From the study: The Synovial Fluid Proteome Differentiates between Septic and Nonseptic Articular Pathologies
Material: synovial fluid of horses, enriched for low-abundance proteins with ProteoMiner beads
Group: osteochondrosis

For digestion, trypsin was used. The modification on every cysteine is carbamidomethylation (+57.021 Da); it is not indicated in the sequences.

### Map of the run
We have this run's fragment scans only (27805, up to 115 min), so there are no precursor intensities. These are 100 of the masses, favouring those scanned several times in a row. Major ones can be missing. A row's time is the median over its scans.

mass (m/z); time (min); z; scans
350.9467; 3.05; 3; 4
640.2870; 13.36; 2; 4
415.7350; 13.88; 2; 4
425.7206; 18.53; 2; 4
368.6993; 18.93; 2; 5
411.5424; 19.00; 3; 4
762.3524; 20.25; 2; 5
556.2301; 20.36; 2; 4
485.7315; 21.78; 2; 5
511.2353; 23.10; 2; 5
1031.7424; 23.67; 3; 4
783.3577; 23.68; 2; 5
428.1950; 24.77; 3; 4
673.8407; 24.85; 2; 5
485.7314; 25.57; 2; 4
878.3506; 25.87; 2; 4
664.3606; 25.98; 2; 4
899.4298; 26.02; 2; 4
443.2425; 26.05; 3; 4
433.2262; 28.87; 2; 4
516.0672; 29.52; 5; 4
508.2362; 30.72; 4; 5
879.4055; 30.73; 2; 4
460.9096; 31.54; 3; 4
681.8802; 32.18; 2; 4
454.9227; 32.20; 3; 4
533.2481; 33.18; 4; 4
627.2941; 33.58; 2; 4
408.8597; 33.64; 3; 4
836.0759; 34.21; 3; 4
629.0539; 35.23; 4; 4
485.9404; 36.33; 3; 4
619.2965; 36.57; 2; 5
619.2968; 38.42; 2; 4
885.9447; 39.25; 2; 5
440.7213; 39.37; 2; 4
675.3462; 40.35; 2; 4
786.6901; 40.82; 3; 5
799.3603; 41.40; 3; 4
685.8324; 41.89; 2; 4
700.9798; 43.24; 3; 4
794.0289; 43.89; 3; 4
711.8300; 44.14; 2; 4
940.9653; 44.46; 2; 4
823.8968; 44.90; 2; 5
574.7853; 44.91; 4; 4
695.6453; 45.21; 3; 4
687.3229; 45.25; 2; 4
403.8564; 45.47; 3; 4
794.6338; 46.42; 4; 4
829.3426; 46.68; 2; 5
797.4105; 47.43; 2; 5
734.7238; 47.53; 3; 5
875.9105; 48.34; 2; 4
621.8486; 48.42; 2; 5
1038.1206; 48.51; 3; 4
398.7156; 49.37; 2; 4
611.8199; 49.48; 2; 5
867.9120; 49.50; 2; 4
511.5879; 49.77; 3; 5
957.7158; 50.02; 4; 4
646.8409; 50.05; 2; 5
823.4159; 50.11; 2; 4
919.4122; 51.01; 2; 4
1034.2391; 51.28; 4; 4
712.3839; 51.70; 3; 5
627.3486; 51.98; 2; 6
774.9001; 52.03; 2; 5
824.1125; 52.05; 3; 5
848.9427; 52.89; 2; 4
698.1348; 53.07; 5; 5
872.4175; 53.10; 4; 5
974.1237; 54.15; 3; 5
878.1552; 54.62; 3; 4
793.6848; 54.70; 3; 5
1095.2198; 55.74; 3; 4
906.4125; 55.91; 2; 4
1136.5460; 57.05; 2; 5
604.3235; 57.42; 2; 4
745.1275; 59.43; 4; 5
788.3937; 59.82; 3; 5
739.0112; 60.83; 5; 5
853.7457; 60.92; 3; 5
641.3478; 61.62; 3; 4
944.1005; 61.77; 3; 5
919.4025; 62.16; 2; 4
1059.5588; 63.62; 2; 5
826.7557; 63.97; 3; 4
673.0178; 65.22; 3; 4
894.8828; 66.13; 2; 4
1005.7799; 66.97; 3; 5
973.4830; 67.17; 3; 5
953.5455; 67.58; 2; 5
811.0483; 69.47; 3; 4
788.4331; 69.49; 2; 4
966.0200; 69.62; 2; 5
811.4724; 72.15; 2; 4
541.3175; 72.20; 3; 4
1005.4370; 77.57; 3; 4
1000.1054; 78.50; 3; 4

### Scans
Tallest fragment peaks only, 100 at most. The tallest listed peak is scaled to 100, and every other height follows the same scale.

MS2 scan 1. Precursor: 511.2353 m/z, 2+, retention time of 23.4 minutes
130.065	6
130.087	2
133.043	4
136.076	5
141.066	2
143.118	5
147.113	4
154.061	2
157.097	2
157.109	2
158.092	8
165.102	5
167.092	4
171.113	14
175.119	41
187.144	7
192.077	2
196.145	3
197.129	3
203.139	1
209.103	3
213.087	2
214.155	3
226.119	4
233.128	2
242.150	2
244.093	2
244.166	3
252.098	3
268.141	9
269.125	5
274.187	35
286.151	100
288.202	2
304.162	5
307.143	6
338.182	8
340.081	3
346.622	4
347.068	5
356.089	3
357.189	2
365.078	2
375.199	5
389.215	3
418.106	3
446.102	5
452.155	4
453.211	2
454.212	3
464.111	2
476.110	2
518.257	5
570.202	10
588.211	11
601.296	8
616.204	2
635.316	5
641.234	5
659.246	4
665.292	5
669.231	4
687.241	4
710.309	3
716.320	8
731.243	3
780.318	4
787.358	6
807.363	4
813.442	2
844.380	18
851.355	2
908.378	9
Likeliest peptide: LGADM(ox)EDVR
Conf.: almost certain, 99%
Protein: Apolipoprotein E (APOE, F6VBP9)
Peak assignments: 175.119 y1; 274.187 y2; 844.380 y8-CH4SO; 171.113 b2; 908.378 y8; 716.320 y6-CH4SO; 601.296 y5-CH4SO; 158.092 y1-NH3; 787.358 y7-CH4SO; 143.118 a2; 518.257 y4; 665.292 y5; 780.318 y6; 389.215 y3; 214.155 a3; 242.150 b3; 851.355 y7; 157.109 y1-H2O; 244.093 int GAD

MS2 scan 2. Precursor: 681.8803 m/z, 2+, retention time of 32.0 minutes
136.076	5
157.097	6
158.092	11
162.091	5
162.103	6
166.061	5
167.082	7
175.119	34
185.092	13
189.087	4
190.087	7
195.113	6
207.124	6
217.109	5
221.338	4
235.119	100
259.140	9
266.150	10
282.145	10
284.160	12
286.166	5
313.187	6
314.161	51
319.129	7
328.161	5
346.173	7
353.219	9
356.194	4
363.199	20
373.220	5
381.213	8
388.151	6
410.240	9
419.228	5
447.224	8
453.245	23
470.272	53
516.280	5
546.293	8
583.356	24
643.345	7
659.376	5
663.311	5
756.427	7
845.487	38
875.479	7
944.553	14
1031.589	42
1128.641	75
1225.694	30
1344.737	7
Likeliest peptide: HPPSVYVLPPTR
Conf.: almost certain, 99%
Protein: Ig mu chain C region (IGHM, A0A3Q2H908)
Peak assignments: 235.119 b2; 1128.641 y10; 470.272 y4; 314.161 b3-H2O; 1031.589 y9; 845.487 y7; 175.119 y1; 1225.694 y11; 583.356 y5; 453.245 y4-NH3; 944.553 y8; 185.092 int PS; 284.160 int PSV; 158.092 y1-NH3; 282.145 int PPS; 266.150 int PSV-H2O; 259.140 y2-NH3; 447.224 int PSVY; 381.213 int PPSV; 546.293 int PSVYV; 875.479 b8-H2O; 643.345 int PPSVYV; 167.082 int PS-H2O; 207.124 a2; 157.097 int PS-CO; 195.113 int PP; 659.376 int PSVYVL; 217.109 b2-H2O; 136.076 imm. Y; 373.220 y3; 356.194 y3-NH3

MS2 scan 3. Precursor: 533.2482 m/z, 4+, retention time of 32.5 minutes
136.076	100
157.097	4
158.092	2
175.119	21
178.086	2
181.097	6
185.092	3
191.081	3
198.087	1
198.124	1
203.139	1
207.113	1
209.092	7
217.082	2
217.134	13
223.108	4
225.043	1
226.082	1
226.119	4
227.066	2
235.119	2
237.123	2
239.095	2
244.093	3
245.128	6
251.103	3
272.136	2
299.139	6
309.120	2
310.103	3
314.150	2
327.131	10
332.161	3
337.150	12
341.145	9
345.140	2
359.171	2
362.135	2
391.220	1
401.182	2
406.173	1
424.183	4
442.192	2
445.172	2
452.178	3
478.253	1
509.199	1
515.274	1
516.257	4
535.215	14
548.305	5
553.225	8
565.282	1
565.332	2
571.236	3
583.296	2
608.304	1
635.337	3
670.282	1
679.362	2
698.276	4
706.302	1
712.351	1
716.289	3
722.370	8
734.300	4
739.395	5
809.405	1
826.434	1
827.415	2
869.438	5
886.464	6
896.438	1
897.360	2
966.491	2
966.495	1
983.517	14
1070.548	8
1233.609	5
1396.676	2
Likeliest peptide: EPQDTYYYSPFSSPHRR
Conf.: almost certain, 99%
Protein: Clusterin (CLU, Q29482)
Peak assignments: 136.076 imm. Y; 175.119 y1; 983.517 y8; 217.134 int PF-CO; 337.150 b3-H2O; 327.131 int QDT-H2O; 341.145 int PQD; 553.225 b5-H2O; 722.370 y6-NH3; 1070.548 y9; 209.092 b2-H2O; 886.464 y7; 245.128 int PF; 1233.609 y10; 548.305 y4-NH3; 739.395 y6; 869.438 y7-NH3; 226.119 int PQ; 157.097 int SP-CO; 223.108 int YS-CO; 734.300 b6; 635.337 y5-NH3; 332.161 int SPF; 716.289 b6-H2O; 244.093 int QD; 452.178 b4-H2O; 571.236 b5; 185.092 int SP; 251.103 int YS; 897.360 b7; 966.491 y8-NH3; 314.150 int SPF-H2O; 345.140 int QDT; 442.192 int PQDT; 1396.676 y11; 565.332 y4; 217.082 int DT; 158.092 y1-NH3; 235.119 int PH; 706.302 a6; 391.220 int PHR; 478.253 int SPHR; 198.124 int PQ-CO; 608.304 y10-H2O 2+

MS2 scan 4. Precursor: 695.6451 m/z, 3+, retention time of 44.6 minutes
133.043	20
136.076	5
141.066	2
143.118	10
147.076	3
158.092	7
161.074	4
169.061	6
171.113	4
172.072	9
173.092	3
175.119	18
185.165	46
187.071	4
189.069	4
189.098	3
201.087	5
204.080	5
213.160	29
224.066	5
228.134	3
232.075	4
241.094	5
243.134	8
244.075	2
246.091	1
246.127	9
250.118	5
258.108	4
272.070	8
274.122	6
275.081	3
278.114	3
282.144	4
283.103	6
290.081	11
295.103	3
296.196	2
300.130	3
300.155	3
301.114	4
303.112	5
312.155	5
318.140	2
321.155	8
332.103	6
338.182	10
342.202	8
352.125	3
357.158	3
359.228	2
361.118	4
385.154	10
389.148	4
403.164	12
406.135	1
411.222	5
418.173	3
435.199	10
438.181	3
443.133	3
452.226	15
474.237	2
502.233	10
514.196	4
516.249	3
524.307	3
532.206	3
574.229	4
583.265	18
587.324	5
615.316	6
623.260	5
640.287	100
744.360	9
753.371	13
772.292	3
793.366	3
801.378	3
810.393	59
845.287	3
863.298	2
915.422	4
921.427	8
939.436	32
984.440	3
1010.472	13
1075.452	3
Likeliest peptide: LVECLEGNCAEGLGMNYR
Conf.: almost certain, 99%
Protein: Prothrombin (F2, F7BFJ1)
Peak assignments: 640.287 y5; 810.393 y7; 185.165 a2; 939.436 y8; 213.160 b2; 133.043 imm. C(cam); 175.119 y1; 583.265 y4; 452.226 y3; 1010.472 y9; 753.371 y6; 403.164 int ECL; 290.081 int EC; 385.154 int ECL-H2O; 502.233 b4; 143.118 int GL-CO; 338.182 y2; 435.199 y3-NH3; 172.072 int GN; 246.127 int CL-CO; 744.360 b6; 342.202 b3; 272.070 int EC-H2O; 243.134 int LE; 321.155 y2-NH3; 921.427 y8-H2O; 158.092 y1-NH3; 615.316 b5; 274.122 int CL; 332.103 int GNC; 169.061 int EG-H2O; 283.103 int EGN-H2O; 623.260 y5-NH3; 250.118 int NY-CO; 201.087 int AE; 204.080 int CA-CO; 303.112 int GMN; 136.076 imm. Y; 587.324 a5; 361.118 int CAE; 389.148 int VEC; 232.075 int CA; 189.069 int GM; 301.114 int EGN; 187.071 int EG; 915.422 b8; 161.074 int GM-CO; 171.113 int GL; 282.144 int LEG-H2O; 258.108 int AEG; 532.206 int ECLE; 793.366 y7-NH3; 278.114 int NY; 173.092 int AE-CO; 228.134 int GLG; 801.378 b7; 1075.452 b9; 300.155 int LEG; 275.081 int NC; 474.237 a4; 246.091 int MN

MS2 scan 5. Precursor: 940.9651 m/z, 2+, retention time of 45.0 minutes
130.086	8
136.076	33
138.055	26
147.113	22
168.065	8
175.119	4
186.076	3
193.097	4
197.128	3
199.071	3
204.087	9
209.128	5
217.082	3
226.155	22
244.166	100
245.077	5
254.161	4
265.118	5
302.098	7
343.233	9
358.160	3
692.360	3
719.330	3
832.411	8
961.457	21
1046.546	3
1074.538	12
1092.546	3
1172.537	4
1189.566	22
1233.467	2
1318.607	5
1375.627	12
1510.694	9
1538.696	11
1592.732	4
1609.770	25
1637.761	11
Likeliest peptide: RPCFSALELDEGYVPK
Conf.: almost certain, 99%
Protein: Albumin (ALB, P35747)
Peak assignments: 244.166 y2; 136.076 imm. Y; 1609.770 a14; 147.113 y1; 1189.566 b10; 226.155 y2-H2O; 961.457 b8; 1375.627 b12; 1074.538 b9; 1538.696 b13; 1637.761 b14; 1510.694 a13; 343.233 y3; 832.411 b7; 130.086 y1-NH3; 302.098 int DEG; 1318.607 b11; 245.077 int DE; 1172.537 b10-NH3; 254.161 b2; 692.360 y6; 719.330 b6; 217.082 int DE-CO; 358.160 int ELD; 197.128 int VP; 1046.546 a9

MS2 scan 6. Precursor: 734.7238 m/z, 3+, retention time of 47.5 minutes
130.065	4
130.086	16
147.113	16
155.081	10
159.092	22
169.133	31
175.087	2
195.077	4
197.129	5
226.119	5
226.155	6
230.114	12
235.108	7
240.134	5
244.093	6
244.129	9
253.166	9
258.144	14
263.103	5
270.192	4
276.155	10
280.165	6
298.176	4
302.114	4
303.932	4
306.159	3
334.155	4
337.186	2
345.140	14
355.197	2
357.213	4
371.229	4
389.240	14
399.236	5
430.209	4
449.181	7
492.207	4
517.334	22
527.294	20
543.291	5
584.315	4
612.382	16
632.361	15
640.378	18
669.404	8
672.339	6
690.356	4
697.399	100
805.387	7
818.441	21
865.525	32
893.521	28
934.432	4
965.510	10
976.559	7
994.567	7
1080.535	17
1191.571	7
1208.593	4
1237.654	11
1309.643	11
Likeliest peptide: LREQLGPVTQDFWDKLEK
Conf.: almost certain, 99%
Protein: Apolipoprotein A-I (APOA1, A0A9L0RR06)
Peak assignments: 697.399 b6; 865.525 a8; 169.133 int PV-CO; 893.521 b8; 159.092 imm. W; 517.334 y4; 818.441 y6; 527.294 b4; 640.378 b5; 1080.535 y8; 147.113 y1; 130.086 y1-NH3; 612.382 a5; 632.361 y5; 345.140 int TQD; 258.144 y2-H2O; 389.240 y3; 230.114 int TQ; 1309.643 y10; 1237.654 b11; 155.081 int GP; 965.510 y7; 276.155 y2; 253.166 b2-NH3; 244.129 int DK; 669.404 a6; 235.108 int DF-CO; 1191.571 y9-NH3; 449.181 int DFW; 994.567 b9; 976.559 b9-H2O; 280.165 int PVT-H2O; 244.093 int QD; 263.103 int DF; 399.236 b3; 197.129 int PV; 543.291 int WDKL; 430.209 int WDK; 270.192 b2; 302.114 int WD; 1208.593 y9; 298.176 int PVT; 371.229 y3-H2O; 357.213 int DKL; 334.155 int FW; 492.207 int TQDF; 306.159 int FW-CO; 355.197 int GPVT

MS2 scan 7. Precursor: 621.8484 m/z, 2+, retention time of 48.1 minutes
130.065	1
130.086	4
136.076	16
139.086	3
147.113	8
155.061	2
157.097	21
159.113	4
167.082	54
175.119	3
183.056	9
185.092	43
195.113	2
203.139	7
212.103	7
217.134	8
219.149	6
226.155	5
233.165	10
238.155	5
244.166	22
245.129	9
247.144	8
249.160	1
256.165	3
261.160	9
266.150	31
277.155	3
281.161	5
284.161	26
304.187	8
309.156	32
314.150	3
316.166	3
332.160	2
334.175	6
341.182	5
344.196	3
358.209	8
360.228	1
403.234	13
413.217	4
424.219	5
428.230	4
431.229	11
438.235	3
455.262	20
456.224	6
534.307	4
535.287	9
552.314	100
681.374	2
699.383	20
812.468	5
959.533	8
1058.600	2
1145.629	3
Likeliest peptide: PSVFIFPPNPK
Conf.: almost certain, 99%
Protein: Immunoglobulin heavy constant mu (IGHM, A0A3Q2I9S7)
Peak assignments: 552.314 y5; 167.082 b2-H2O; 185.092 b2; 309.156 int PPN; 266.150 b3-H2O; 284.161 b3; 244.166 y2; 157.097 a2; 455.262 y4; 699.383 y6; 403.234 a4; 431.229 b4; 233.165 int FI-CO; 261.160 int FI; 535.287 y5-NH3; 245.129 int FP; 217.134 int FP-CO; 247.144 int VF; 959.533 y8; 358.209 y3; 147.113 y1; 212.103 int PN; 219.149 int VF-CO; 334.175 int SVF; 456.224 int FPPN; 812.468 y7; 226.155 y2-H2O; 341.182 y3-NH3; 130.086 y1-NH3; 413.217 b4-H2O; 256.165 a3; 438.235 y4-NH3; 1145.629 y10; 316.166 int SVF-H2O; 1058.600 y9; 195.113 int PP; 360.228 int VFI

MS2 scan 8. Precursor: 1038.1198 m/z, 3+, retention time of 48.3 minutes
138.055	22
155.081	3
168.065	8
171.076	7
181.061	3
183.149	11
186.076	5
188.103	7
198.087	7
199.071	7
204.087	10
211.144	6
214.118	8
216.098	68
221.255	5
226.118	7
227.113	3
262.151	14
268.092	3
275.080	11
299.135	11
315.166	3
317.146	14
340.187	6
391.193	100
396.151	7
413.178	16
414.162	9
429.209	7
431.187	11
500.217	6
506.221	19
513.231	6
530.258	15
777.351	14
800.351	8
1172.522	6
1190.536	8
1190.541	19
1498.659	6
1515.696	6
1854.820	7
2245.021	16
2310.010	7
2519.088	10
Likeliest peptide: TNTNVNCPIECFM(ox)PLDVQADRDDSRE
Conf.: highly likely, 90%
Protein: Fibronectin (FN1, Q28377)
Peak assignments: 391.193 y3; 216.098 b2; 506.221 y4; 1190.541 y10; 413.178 b4-H2O; 2245.021 y19-CH4SO; 530.258 b5; 777.351 y6; 317.146 b3; 431.187 b4; 275.080 int NC; 299.135 b3-H2O; 183.149 int PI-CO; 2519.088 y21-CH4SO; 414.162 b4-NH3; 214.118 int NV; 188.103 a2; 198.087 b2-H2O; 199.071 b2-NH3; 429.209 int NTNV; 340.187 int PIE; 513.231 b5-NH3; 1515.696 y13; 1172.522 y10-H2O; 211.144 int PI; 500.217 int CPIE; 315.166 int TNV

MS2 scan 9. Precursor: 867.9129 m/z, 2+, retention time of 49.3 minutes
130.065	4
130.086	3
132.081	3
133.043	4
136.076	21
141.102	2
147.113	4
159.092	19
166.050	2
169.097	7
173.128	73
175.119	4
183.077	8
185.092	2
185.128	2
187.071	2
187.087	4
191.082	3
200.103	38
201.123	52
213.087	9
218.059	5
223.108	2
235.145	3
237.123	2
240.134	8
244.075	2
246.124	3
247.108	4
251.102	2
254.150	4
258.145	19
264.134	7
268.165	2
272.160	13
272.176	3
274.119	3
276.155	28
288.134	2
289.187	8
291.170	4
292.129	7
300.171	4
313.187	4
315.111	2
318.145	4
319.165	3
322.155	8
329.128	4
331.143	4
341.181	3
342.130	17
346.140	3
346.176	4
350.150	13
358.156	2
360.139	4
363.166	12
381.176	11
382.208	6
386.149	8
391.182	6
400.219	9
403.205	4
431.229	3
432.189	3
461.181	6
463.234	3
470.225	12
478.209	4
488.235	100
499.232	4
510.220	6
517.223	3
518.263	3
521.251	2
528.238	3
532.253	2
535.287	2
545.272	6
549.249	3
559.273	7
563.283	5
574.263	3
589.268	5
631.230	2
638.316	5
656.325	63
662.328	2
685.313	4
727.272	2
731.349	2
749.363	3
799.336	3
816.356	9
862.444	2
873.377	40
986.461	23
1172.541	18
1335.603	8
Likeliest peptide: SIAQYWLGCPAPDEK
Conf.: almost certain, 99%
Protein: Vitronectin (VTN, F6V881)
Peak assignments: 488.235 y4; 173.128 a2; 656.325 y6; 201.123 b2; 873.377 y8; 200.103 int AQ; 276.155 y2; 986.461 y9; 136.076 imm. Y; 159.092 imm. W; 258.145 y2-H2O; 1172.541 y10; 342.130 int PDE; 350.150 int YW; 272.160 b3; 470.225 y4-H2O; 363.166 int AQY; 381.176 int PAPD; 213.087 int PD; 816.356 y7; 400.219 b4; 1335.603 y11; 386.149 int GCPA; 322.155 int YW-CO; 559.273 y5; 292.129 int QY; 264.134 int QY-CO; 169.097 int PA; 391.182 y3; 545.272 b5-H2O; 382.208 b4-H2O; 510.220 int PAPDE; 638.316 y6-H2O; 563.283 b5; 218.059 int GC; 147.113 y1; 329.128 int CPA; 478.209 int QYW; 331.143 int LGC; 300.171 int WL; 254.150 b3-H2O; 313.187 int IAQ; 133.043 imm. C(cam); 272.176 int WL-CO; 130.086 y1-NH3; 549.249 int AQYW; 463.234 int YWL; 517.223 int WLGC; 749.363 b6; 799.336 y7-NH3; 315.111 int GCP; 731.349 b6-H2O; 535.287 a5; 185.128 int IA; 141.102 int PA-CO; 185.092 int PD-CO; 862.444 b7

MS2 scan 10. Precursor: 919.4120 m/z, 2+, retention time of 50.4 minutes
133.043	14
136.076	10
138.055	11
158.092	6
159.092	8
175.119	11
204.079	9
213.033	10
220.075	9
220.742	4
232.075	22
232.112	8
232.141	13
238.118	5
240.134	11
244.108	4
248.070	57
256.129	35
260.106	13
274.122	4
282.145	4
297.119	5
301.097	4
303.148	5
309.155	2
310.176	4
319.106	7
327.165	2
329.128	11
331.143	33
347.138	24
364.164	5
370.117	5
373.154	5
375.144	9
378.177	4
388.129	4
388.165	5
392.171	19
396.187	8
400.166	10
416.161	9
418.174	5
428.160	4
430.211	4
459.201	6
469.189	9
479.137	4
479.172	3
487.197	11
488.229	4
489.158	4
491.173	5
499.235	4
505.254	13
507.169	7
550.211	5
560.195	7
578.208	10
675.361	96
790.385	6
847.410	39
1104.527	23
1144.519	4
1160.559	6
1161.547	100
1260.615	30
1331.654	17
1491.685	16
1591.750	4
Likeliest peptide: SCVCAVGWAGN(deam)GLLCGR
Conf.: almost certain, 99%
Protein: Cartilage oligomeric matrix protein (COMP, F6U3D3)
Peak assignments: 1161.547 y11; 675.361 y6; 248.070 b2; 847.410 y8; 331.143 int VCA; 1260.615 y12; 347.138 b3; 1104.527 y10; 232.075 int CA; 392.171 y3; 1331.654 y13; 1491.685 y14; 133.043 imm. C(cam); 232.141 y2; 260.106 int CV; 505.254 y4; 329.128 b3-H2O; 175.119 y1; 578.208 b5; 220.075 a2; 204.079 int CA-CO; 375.144 y3-NH3; 232.112 int CV-CO; 159.092 imm. W; 507.169 b4; 560.195 b5-H2O; 158.092 y1-NH3; 790.385 y7; 491.173 int CVCA; 388.165 int CAVG; 550.211 a5; 1144.519 y11-NH3; 274.122 int LC; 244.108 int GW; 488.229 y4-NH3; 430.211 int VCAV; 489.158 b4-H2O; 479.172 a4

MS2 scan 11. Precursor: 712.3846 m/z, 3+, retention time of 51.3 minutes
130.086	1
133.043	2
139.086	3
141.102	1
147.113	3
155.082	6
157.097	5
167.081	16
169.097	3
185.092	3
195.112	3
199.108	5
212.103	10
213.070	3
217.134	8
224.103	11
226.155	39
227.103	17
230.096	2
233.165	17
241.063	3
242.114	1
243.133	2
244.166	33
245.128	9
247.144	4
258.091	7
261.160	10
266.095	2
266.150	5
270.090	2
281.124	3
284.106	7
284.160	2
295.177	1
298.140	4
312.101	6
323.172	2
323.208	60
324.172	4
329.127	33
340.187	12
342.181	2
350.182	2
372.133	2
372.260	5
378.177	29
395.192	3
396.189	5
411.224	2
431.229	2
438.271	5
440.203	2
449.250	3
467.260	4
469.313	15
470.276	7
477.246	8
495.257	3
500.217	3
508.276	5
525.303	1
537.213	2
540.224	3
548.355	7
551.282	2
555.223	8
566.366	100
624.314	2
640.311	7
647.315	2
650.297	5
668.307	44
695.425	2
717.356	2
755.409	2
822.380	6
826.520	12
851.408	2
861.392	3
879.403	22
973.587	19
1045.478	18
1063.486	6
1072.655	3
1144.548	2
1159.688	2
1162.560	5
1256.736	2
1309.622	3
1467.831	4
Likeliest peptide: CPAPELPGGPSVFIFPPKPK
Conf.: almost certain, 98%
Protein: Immunoglobulin heavy constant mu (IGHM, H9GZQ9)
Peak assignments: 566.366 y5; 323.208 int PPK; 668.307 b6; 226.155 y2-H2O; 244.166 y2; 329.127 b3; 879.403 b9; 973.587 y8; 1045.478 b11-H2O; 233.165 int FI-CO; 227.103 int PE; 167.081 int PS-H2O; 469.313 y4; 340.187 int PEL; 826.520 y7; 224.103 int GPS-H2O; 212.103 int PGG; 261.160 int FI; 245.128 int FP; 217.134 int FP-CO; 555.223 b5; 640.311 a6; 470.276 int FPPK; 258.091 b2; 822.380 b8; 155.082 int PG; 1063.486 b11; 157.097 int PS-CO; 1162.560 b12; 508.276 int PAPEL; 266.150 int PAP; 372.260 y3; 396.189 int PGGPS; 199.108 int PE-CO; 650.297 b6-H2O; 1467.831 y14; 298.140 int APE; 247.144 int VF; 185.092 int PS; 147.113 y1; 495.257 int PGGPSV; 395.192 int PAPE; 195.112 int PP; 1309.622 b13; 1072.655 y9; 169.097 int PA; 861.392 b9-H2O; 551.282 int PELPGG; 851.408 a9; 1159.688 y10; 1144.548 b12-H2O; 284.160 int PSV; 133.043 a1; 431.229 int PSVF; 230.096 a2; 1256.736 y11; 411.224 int APEL; 537.213 b5-H2O; 243.133 int EL; 342.181 int FPP; 242.114 int GPS; 141.102 int PA-CO; 130.086 y1-NH3

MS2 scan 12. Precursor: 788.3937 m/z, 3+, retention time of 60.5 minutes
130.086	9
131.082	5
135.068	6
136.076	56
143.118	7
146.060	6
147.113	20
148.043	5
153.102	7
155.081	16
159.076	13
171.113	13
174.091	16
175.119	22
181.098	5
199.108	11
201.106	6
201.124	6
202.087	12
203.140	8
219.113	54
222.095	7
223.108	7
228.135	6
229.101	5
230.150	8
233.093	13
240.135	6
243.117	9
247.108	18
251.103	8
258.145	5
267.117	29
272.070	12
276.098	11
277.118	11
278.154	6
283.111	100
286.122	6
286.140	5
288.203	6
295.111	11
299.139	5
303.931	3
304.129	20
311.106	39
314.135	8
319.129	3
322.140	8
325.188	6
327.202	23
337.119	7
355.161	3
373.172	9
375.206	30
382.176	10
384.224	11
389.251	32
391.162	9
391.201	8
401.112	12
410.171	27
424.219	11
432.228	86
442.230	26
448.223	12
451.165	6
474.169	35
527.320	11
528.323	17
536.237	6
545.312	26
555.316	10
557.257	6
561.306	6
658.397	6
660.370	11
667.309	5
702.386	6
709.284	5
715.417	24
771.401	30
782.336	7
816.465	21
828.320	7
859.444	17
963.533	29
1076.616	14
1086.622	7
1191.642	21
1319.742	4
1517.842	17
Likeliest peptide: M(ox)YYSAVDPTKDIFTGLIGPMK
Conf.: almost certain, 99%
Protein: Ceruloplasmin (CP, F6PQ46)
Peak assignments: 283.111 a2; 432.228 y4; 136.076 imm. Y; 311.106 b2; 474.169 b3; 375.206 y3; 963.533 y9; 410.171 b3-CH4SO; 442.230 int DPTK; 545.312 y5; 715.417 y7; 327.202 int PTK; 1191.642 y11; 816.465 y8; 304.129 int YSA-H2O; 147.113 y1; 247.108 b2-CH4SO; 1517.842 y14; 155.081 int GP; 1076.616 y10; 233.093 int YS-H2O; 159.076 int SA; 171.113 int AV; 199.108 int PT; 660.370 y12 2+; 555.316 int PTKDI; 130.086 y1-NH3; 373.172 int SAVD; 322.140 int YSA; 251.103 int YS; 230.150 int TK; 314.135 int DPT; 828.320 b7-H2O; 782.336 b7-CH4SO; 223.108 int YS-CO; 143.118 int AV-CO; 278.154 y2; 201.106 int PM-CO; 702.386 y13-NH3 2+; 658.397 y6; 240.135 int SAV-H2O; 286.122 int GPM; 258.145 int SAV; 131.082 int SA-CO; 667.309 b6-CH4SO; 229.101 int PM; 181.098 int PT-H2O; 286.140 int AVD; 1319.742 y12

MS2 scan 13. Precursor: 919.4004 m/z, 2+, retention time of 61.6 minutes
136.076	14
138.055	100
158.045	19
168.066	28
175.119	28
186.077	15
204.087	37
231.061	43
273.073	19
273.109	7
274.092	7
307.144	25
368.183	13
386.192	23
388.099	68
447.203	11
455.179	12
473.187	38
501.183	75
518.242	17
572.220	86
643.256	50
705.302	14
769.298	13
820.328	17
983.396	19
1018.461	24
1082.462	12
Likeliest peptide: (ac)-DDDIAALVVDNGSGM(ox)CK
Conf.: almost certain, 99%
Protein: Actin, cytoplasmic 1 (ACTB, P60708)
Peak assignments: 572.220 b5; 501.183 b4; 388.099 b3; 643.256 b6; 231.061 int DD; 473.187 a4; 307.144 y2; 1018.461 y10-CH4SO; 158.045 b1; 983.396 y9; 273.073 b2; 820.328 y8-CH4SO; 705.302 y7-CH4SO; 769.298 y7; 1082.462 y10; 447.203 y4-CH4SO

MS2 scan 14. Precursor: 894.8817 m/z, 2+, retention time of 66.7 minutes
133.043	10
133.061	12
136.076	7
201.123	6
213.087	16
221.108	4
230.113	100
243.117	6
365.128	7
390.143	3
Likeliest peptide: DLGSFSENM(ox)VVFGCPN
Conf.: about even, 60%
Protein: Complement C3 (C3, A0A9L0RG95), if the peptide is right
Peak assignments: 230.113 y2; 213.087 y2-NH3; 133.061 y1; 133.043 imm. C(cam); 365.128 int FGC; 201.123 a2; 390.143 y3

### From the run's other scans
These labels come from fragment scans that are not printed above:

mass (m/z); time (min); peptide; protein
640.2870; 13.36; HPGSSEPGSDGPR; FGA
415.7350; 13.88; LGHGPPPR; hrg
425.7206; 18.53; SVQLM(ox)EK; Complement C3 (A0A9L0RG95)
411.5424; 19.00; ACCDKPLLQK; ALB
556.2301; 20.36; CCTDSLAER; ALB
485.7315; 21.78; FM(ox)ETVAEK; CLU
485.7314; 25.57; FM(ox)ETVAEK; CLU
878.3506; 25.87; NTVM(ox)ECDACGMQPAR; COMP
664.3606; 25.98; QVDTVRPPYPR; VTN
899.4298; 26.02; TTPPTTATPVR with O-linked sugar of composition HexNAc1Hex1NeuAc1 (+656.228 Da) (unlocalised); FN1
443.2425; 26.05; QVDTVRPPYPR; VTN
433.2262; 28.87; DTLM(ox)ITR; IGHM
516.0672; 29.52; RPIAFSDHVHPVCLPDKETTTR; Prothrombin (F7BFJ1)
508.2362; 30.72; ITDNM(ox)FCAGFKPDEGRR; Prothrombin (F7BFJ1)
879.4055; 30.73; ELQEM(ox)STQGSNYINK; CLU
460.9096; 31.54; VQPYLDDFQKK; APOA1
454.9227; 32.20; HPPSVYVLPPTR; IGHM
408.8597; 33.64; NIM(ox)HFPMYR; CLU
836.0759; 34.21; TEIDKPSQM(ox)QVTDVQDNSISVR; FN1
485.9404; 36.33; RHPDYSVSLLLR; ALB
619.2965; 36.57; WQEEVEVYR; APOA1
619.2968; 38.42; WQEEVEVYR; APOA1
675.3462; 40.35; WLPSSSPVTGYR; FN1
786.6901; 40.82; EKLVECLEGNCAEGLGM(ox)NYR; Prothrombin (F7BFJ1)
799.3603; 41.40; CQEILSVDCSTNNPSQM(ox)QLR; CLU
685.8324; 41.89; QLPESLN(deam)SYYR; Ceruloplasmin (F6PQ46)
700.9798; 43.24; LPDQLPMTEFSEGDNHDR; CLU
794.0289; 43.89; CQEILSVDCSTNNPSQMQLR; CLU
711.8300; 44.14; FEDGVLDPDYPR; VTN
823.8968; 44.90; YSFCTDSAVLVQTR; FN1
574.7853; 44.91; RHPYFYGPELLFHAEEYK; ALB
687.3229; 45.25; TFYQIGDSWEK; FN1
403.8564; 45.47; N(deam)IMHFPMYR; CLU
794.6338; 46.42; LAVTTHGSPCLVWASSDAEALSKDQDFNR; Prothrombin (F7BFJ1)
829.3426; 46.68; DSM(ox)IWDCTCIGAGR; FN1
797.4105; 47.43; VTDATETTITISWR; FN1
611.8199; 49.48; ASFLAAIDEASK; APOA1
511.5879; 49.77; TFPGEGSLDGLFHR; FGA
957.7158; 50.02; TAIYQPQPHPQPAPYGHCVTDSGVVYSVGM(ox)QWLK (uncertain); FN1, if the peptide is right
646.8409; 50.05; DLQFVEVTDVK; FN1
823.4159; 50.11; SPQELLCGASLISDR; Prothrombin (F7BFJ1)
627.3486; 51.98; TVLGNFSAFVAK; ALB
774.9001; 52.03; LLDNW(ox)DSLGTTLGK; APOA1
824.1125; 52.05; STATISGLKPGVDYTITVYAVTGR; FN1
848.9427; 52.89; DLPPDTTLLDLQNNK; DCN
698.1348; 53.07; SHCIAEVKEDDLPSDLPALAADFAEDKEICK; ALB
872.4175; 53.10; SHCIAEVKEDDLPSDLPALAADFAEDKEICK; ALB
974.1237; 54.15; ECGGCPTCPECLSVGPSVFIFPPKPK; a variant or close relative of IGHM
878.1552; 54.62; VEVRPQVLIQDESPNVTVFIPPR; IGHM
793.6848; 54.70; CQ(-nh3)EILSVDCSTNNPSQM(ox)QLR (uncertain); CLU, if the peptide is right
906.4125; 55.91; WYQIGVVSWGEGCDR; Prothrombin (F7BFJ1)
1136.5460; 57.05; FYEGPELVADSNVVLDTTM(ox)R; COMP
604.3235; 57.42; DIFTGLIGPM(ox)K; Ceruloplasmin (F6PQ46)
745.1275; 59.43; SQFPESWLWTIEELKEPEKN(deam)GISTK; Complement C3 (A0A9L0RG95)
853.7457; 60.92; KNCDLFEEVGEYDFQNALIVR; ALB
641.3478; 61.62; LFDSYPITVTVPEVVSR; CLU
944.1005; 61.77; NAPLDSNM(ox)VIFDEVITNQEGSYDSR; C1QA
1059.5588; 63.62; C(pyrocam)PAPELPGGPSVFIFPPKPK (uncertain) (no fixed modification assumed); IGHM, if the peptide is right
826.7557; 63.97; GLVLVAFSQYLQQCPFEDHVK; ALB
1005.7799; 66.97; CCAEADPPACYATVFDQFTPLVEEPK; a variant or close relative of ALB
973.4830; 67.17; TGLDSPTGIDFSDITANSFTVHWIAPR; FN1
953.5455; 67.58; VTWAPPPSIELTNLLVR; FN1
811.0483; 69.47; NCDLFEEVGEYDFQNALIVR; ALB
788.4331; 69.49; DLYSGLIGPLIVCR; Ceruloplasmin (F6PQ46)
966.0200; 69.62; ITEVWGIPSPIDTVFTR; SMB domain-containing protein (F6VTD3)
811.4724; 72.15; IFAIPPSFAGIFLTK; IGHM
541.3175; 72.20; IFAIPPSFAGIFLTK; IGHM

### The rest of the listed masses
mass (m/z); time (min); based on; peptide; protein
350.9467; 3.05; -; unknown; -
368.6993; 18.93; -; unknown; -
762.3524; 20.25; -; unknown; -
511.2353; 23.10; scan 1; LGADM(ox)EDVR; APOE
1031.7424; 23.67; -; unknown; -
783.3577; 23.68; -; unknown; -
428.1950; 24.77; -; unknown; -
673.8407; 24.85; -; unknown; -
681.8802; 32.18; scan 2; HPPSVYVLPPTR; IGHM
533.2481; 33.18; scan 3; EPQDTYYYSPFSSPHRR; CLU
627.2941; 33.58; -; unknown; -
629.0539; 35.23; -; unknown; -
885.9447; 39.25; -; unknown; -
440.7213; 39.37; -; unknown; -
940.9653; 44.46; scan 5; RPCFSALELDEGYVPK; ALB
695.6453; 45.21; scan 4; LVECLEGNCAEGLGMNYR; Prothrombin (F7BFJ1)
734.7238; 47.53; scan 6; LREQLGPVTQDFWDKLEK; APOA1
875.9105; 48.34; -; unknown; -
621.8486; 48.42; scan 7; PSVFIFPPNPK; IGHM
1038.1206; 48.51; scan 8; TNTNVNCPIECFM(ox)PLDVQADRDDSRE; FN1
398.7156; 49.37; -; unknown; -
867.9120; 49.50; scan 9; SIAQYWLGCPAPDEK; VTN
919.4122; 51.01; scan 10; SCVCAVGWAGN(deam)GLLCGR; COMP
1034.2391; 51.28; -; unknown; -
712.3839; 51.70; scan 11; CPAPELPGGPSVFIFPPKPK; IGHM
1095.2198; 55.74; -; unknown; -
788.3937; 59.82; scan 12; M(ox)YYSAVDPTKDIFTGLIGPMK; Ceruloplasmin (F6PQ46)
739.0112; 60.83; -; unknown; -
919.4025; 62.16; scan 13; (ac)-DDDIAALVVDNGSGM(ox)CK; ACTB
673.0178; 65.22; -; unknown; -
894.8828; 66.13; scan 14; DLGSFSENM(ox)VVFGCPN (uncertain); Complement C3 (A0A9L0RG95), if the peptide is right
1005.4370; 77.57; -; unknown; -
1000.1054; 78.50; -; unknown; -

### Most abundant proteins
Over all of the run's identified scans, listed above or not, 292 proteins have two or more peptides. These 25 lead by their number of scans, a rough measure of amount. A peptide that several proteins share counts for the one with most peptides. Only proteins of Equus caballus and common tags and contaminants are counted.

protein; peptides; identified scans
Fibronectin (FN1, Q28377); 173; 673
Albumin (ALB, P35747); 112; 440
Clusterin (CLU, Q29482); 59; 409
Apolipoprotein A-I (APOA1, A0A9L0RR06); 62; 361
Prothrombin (F2, F7BFJ1); 70; 331
Complement C3 (C3, A0A9L0RG95); 130; 236
Ceruloplasmin (CP, F6PQ46); 73; 230
Complement factor H (CFH, F7E3H8); 76; 209
Cartilage oligomeric matrix protein (COMP, F6U3D3); 54; 189
Fibrinogen alpha chain (FGA, A0A3Q2HTG2); 62; 179
C4a anaphylatoxin (LOC100059239, A0A9L0R7H5); 92; 148
Plasminogen (PLG, A0A9L0SQ87); 59; 118
Vitronectin (VTN, F6V881); 22; 118
Thrombospondin-4 (THBS4, F7E0P3); 42; 104
Complement component 4 binding protein alpha (C4BPA, A0A3Q2HVB6); 42; 89
SMB domain-containing protein (F6VTD3); 34; 87
Apolipoprotein A-IV (APOA4, A0A5F5PEE6); 43; 81
Complement C5 (C5, A0A9L0RMF3); 67; 79
Gelsolin (GSN, Q28372); 40; 79
Inter-alpha-trypsin inhibitor heavy chain 2 (ITIH2, F7DAF6); 40; 78
Fibrinogen beta chain (FGB, F6PH38); 37; 71
Apolipoprotein B (APOB, A0A3Q2HRX3); 61; 66
Serotransferrin (TF, P27425); 47; 64
Aggrecan core protein (ACAN, F7C3C6); 40; 62
Alpha-2-macroglobulin (A2M, F6RI47); 49; 61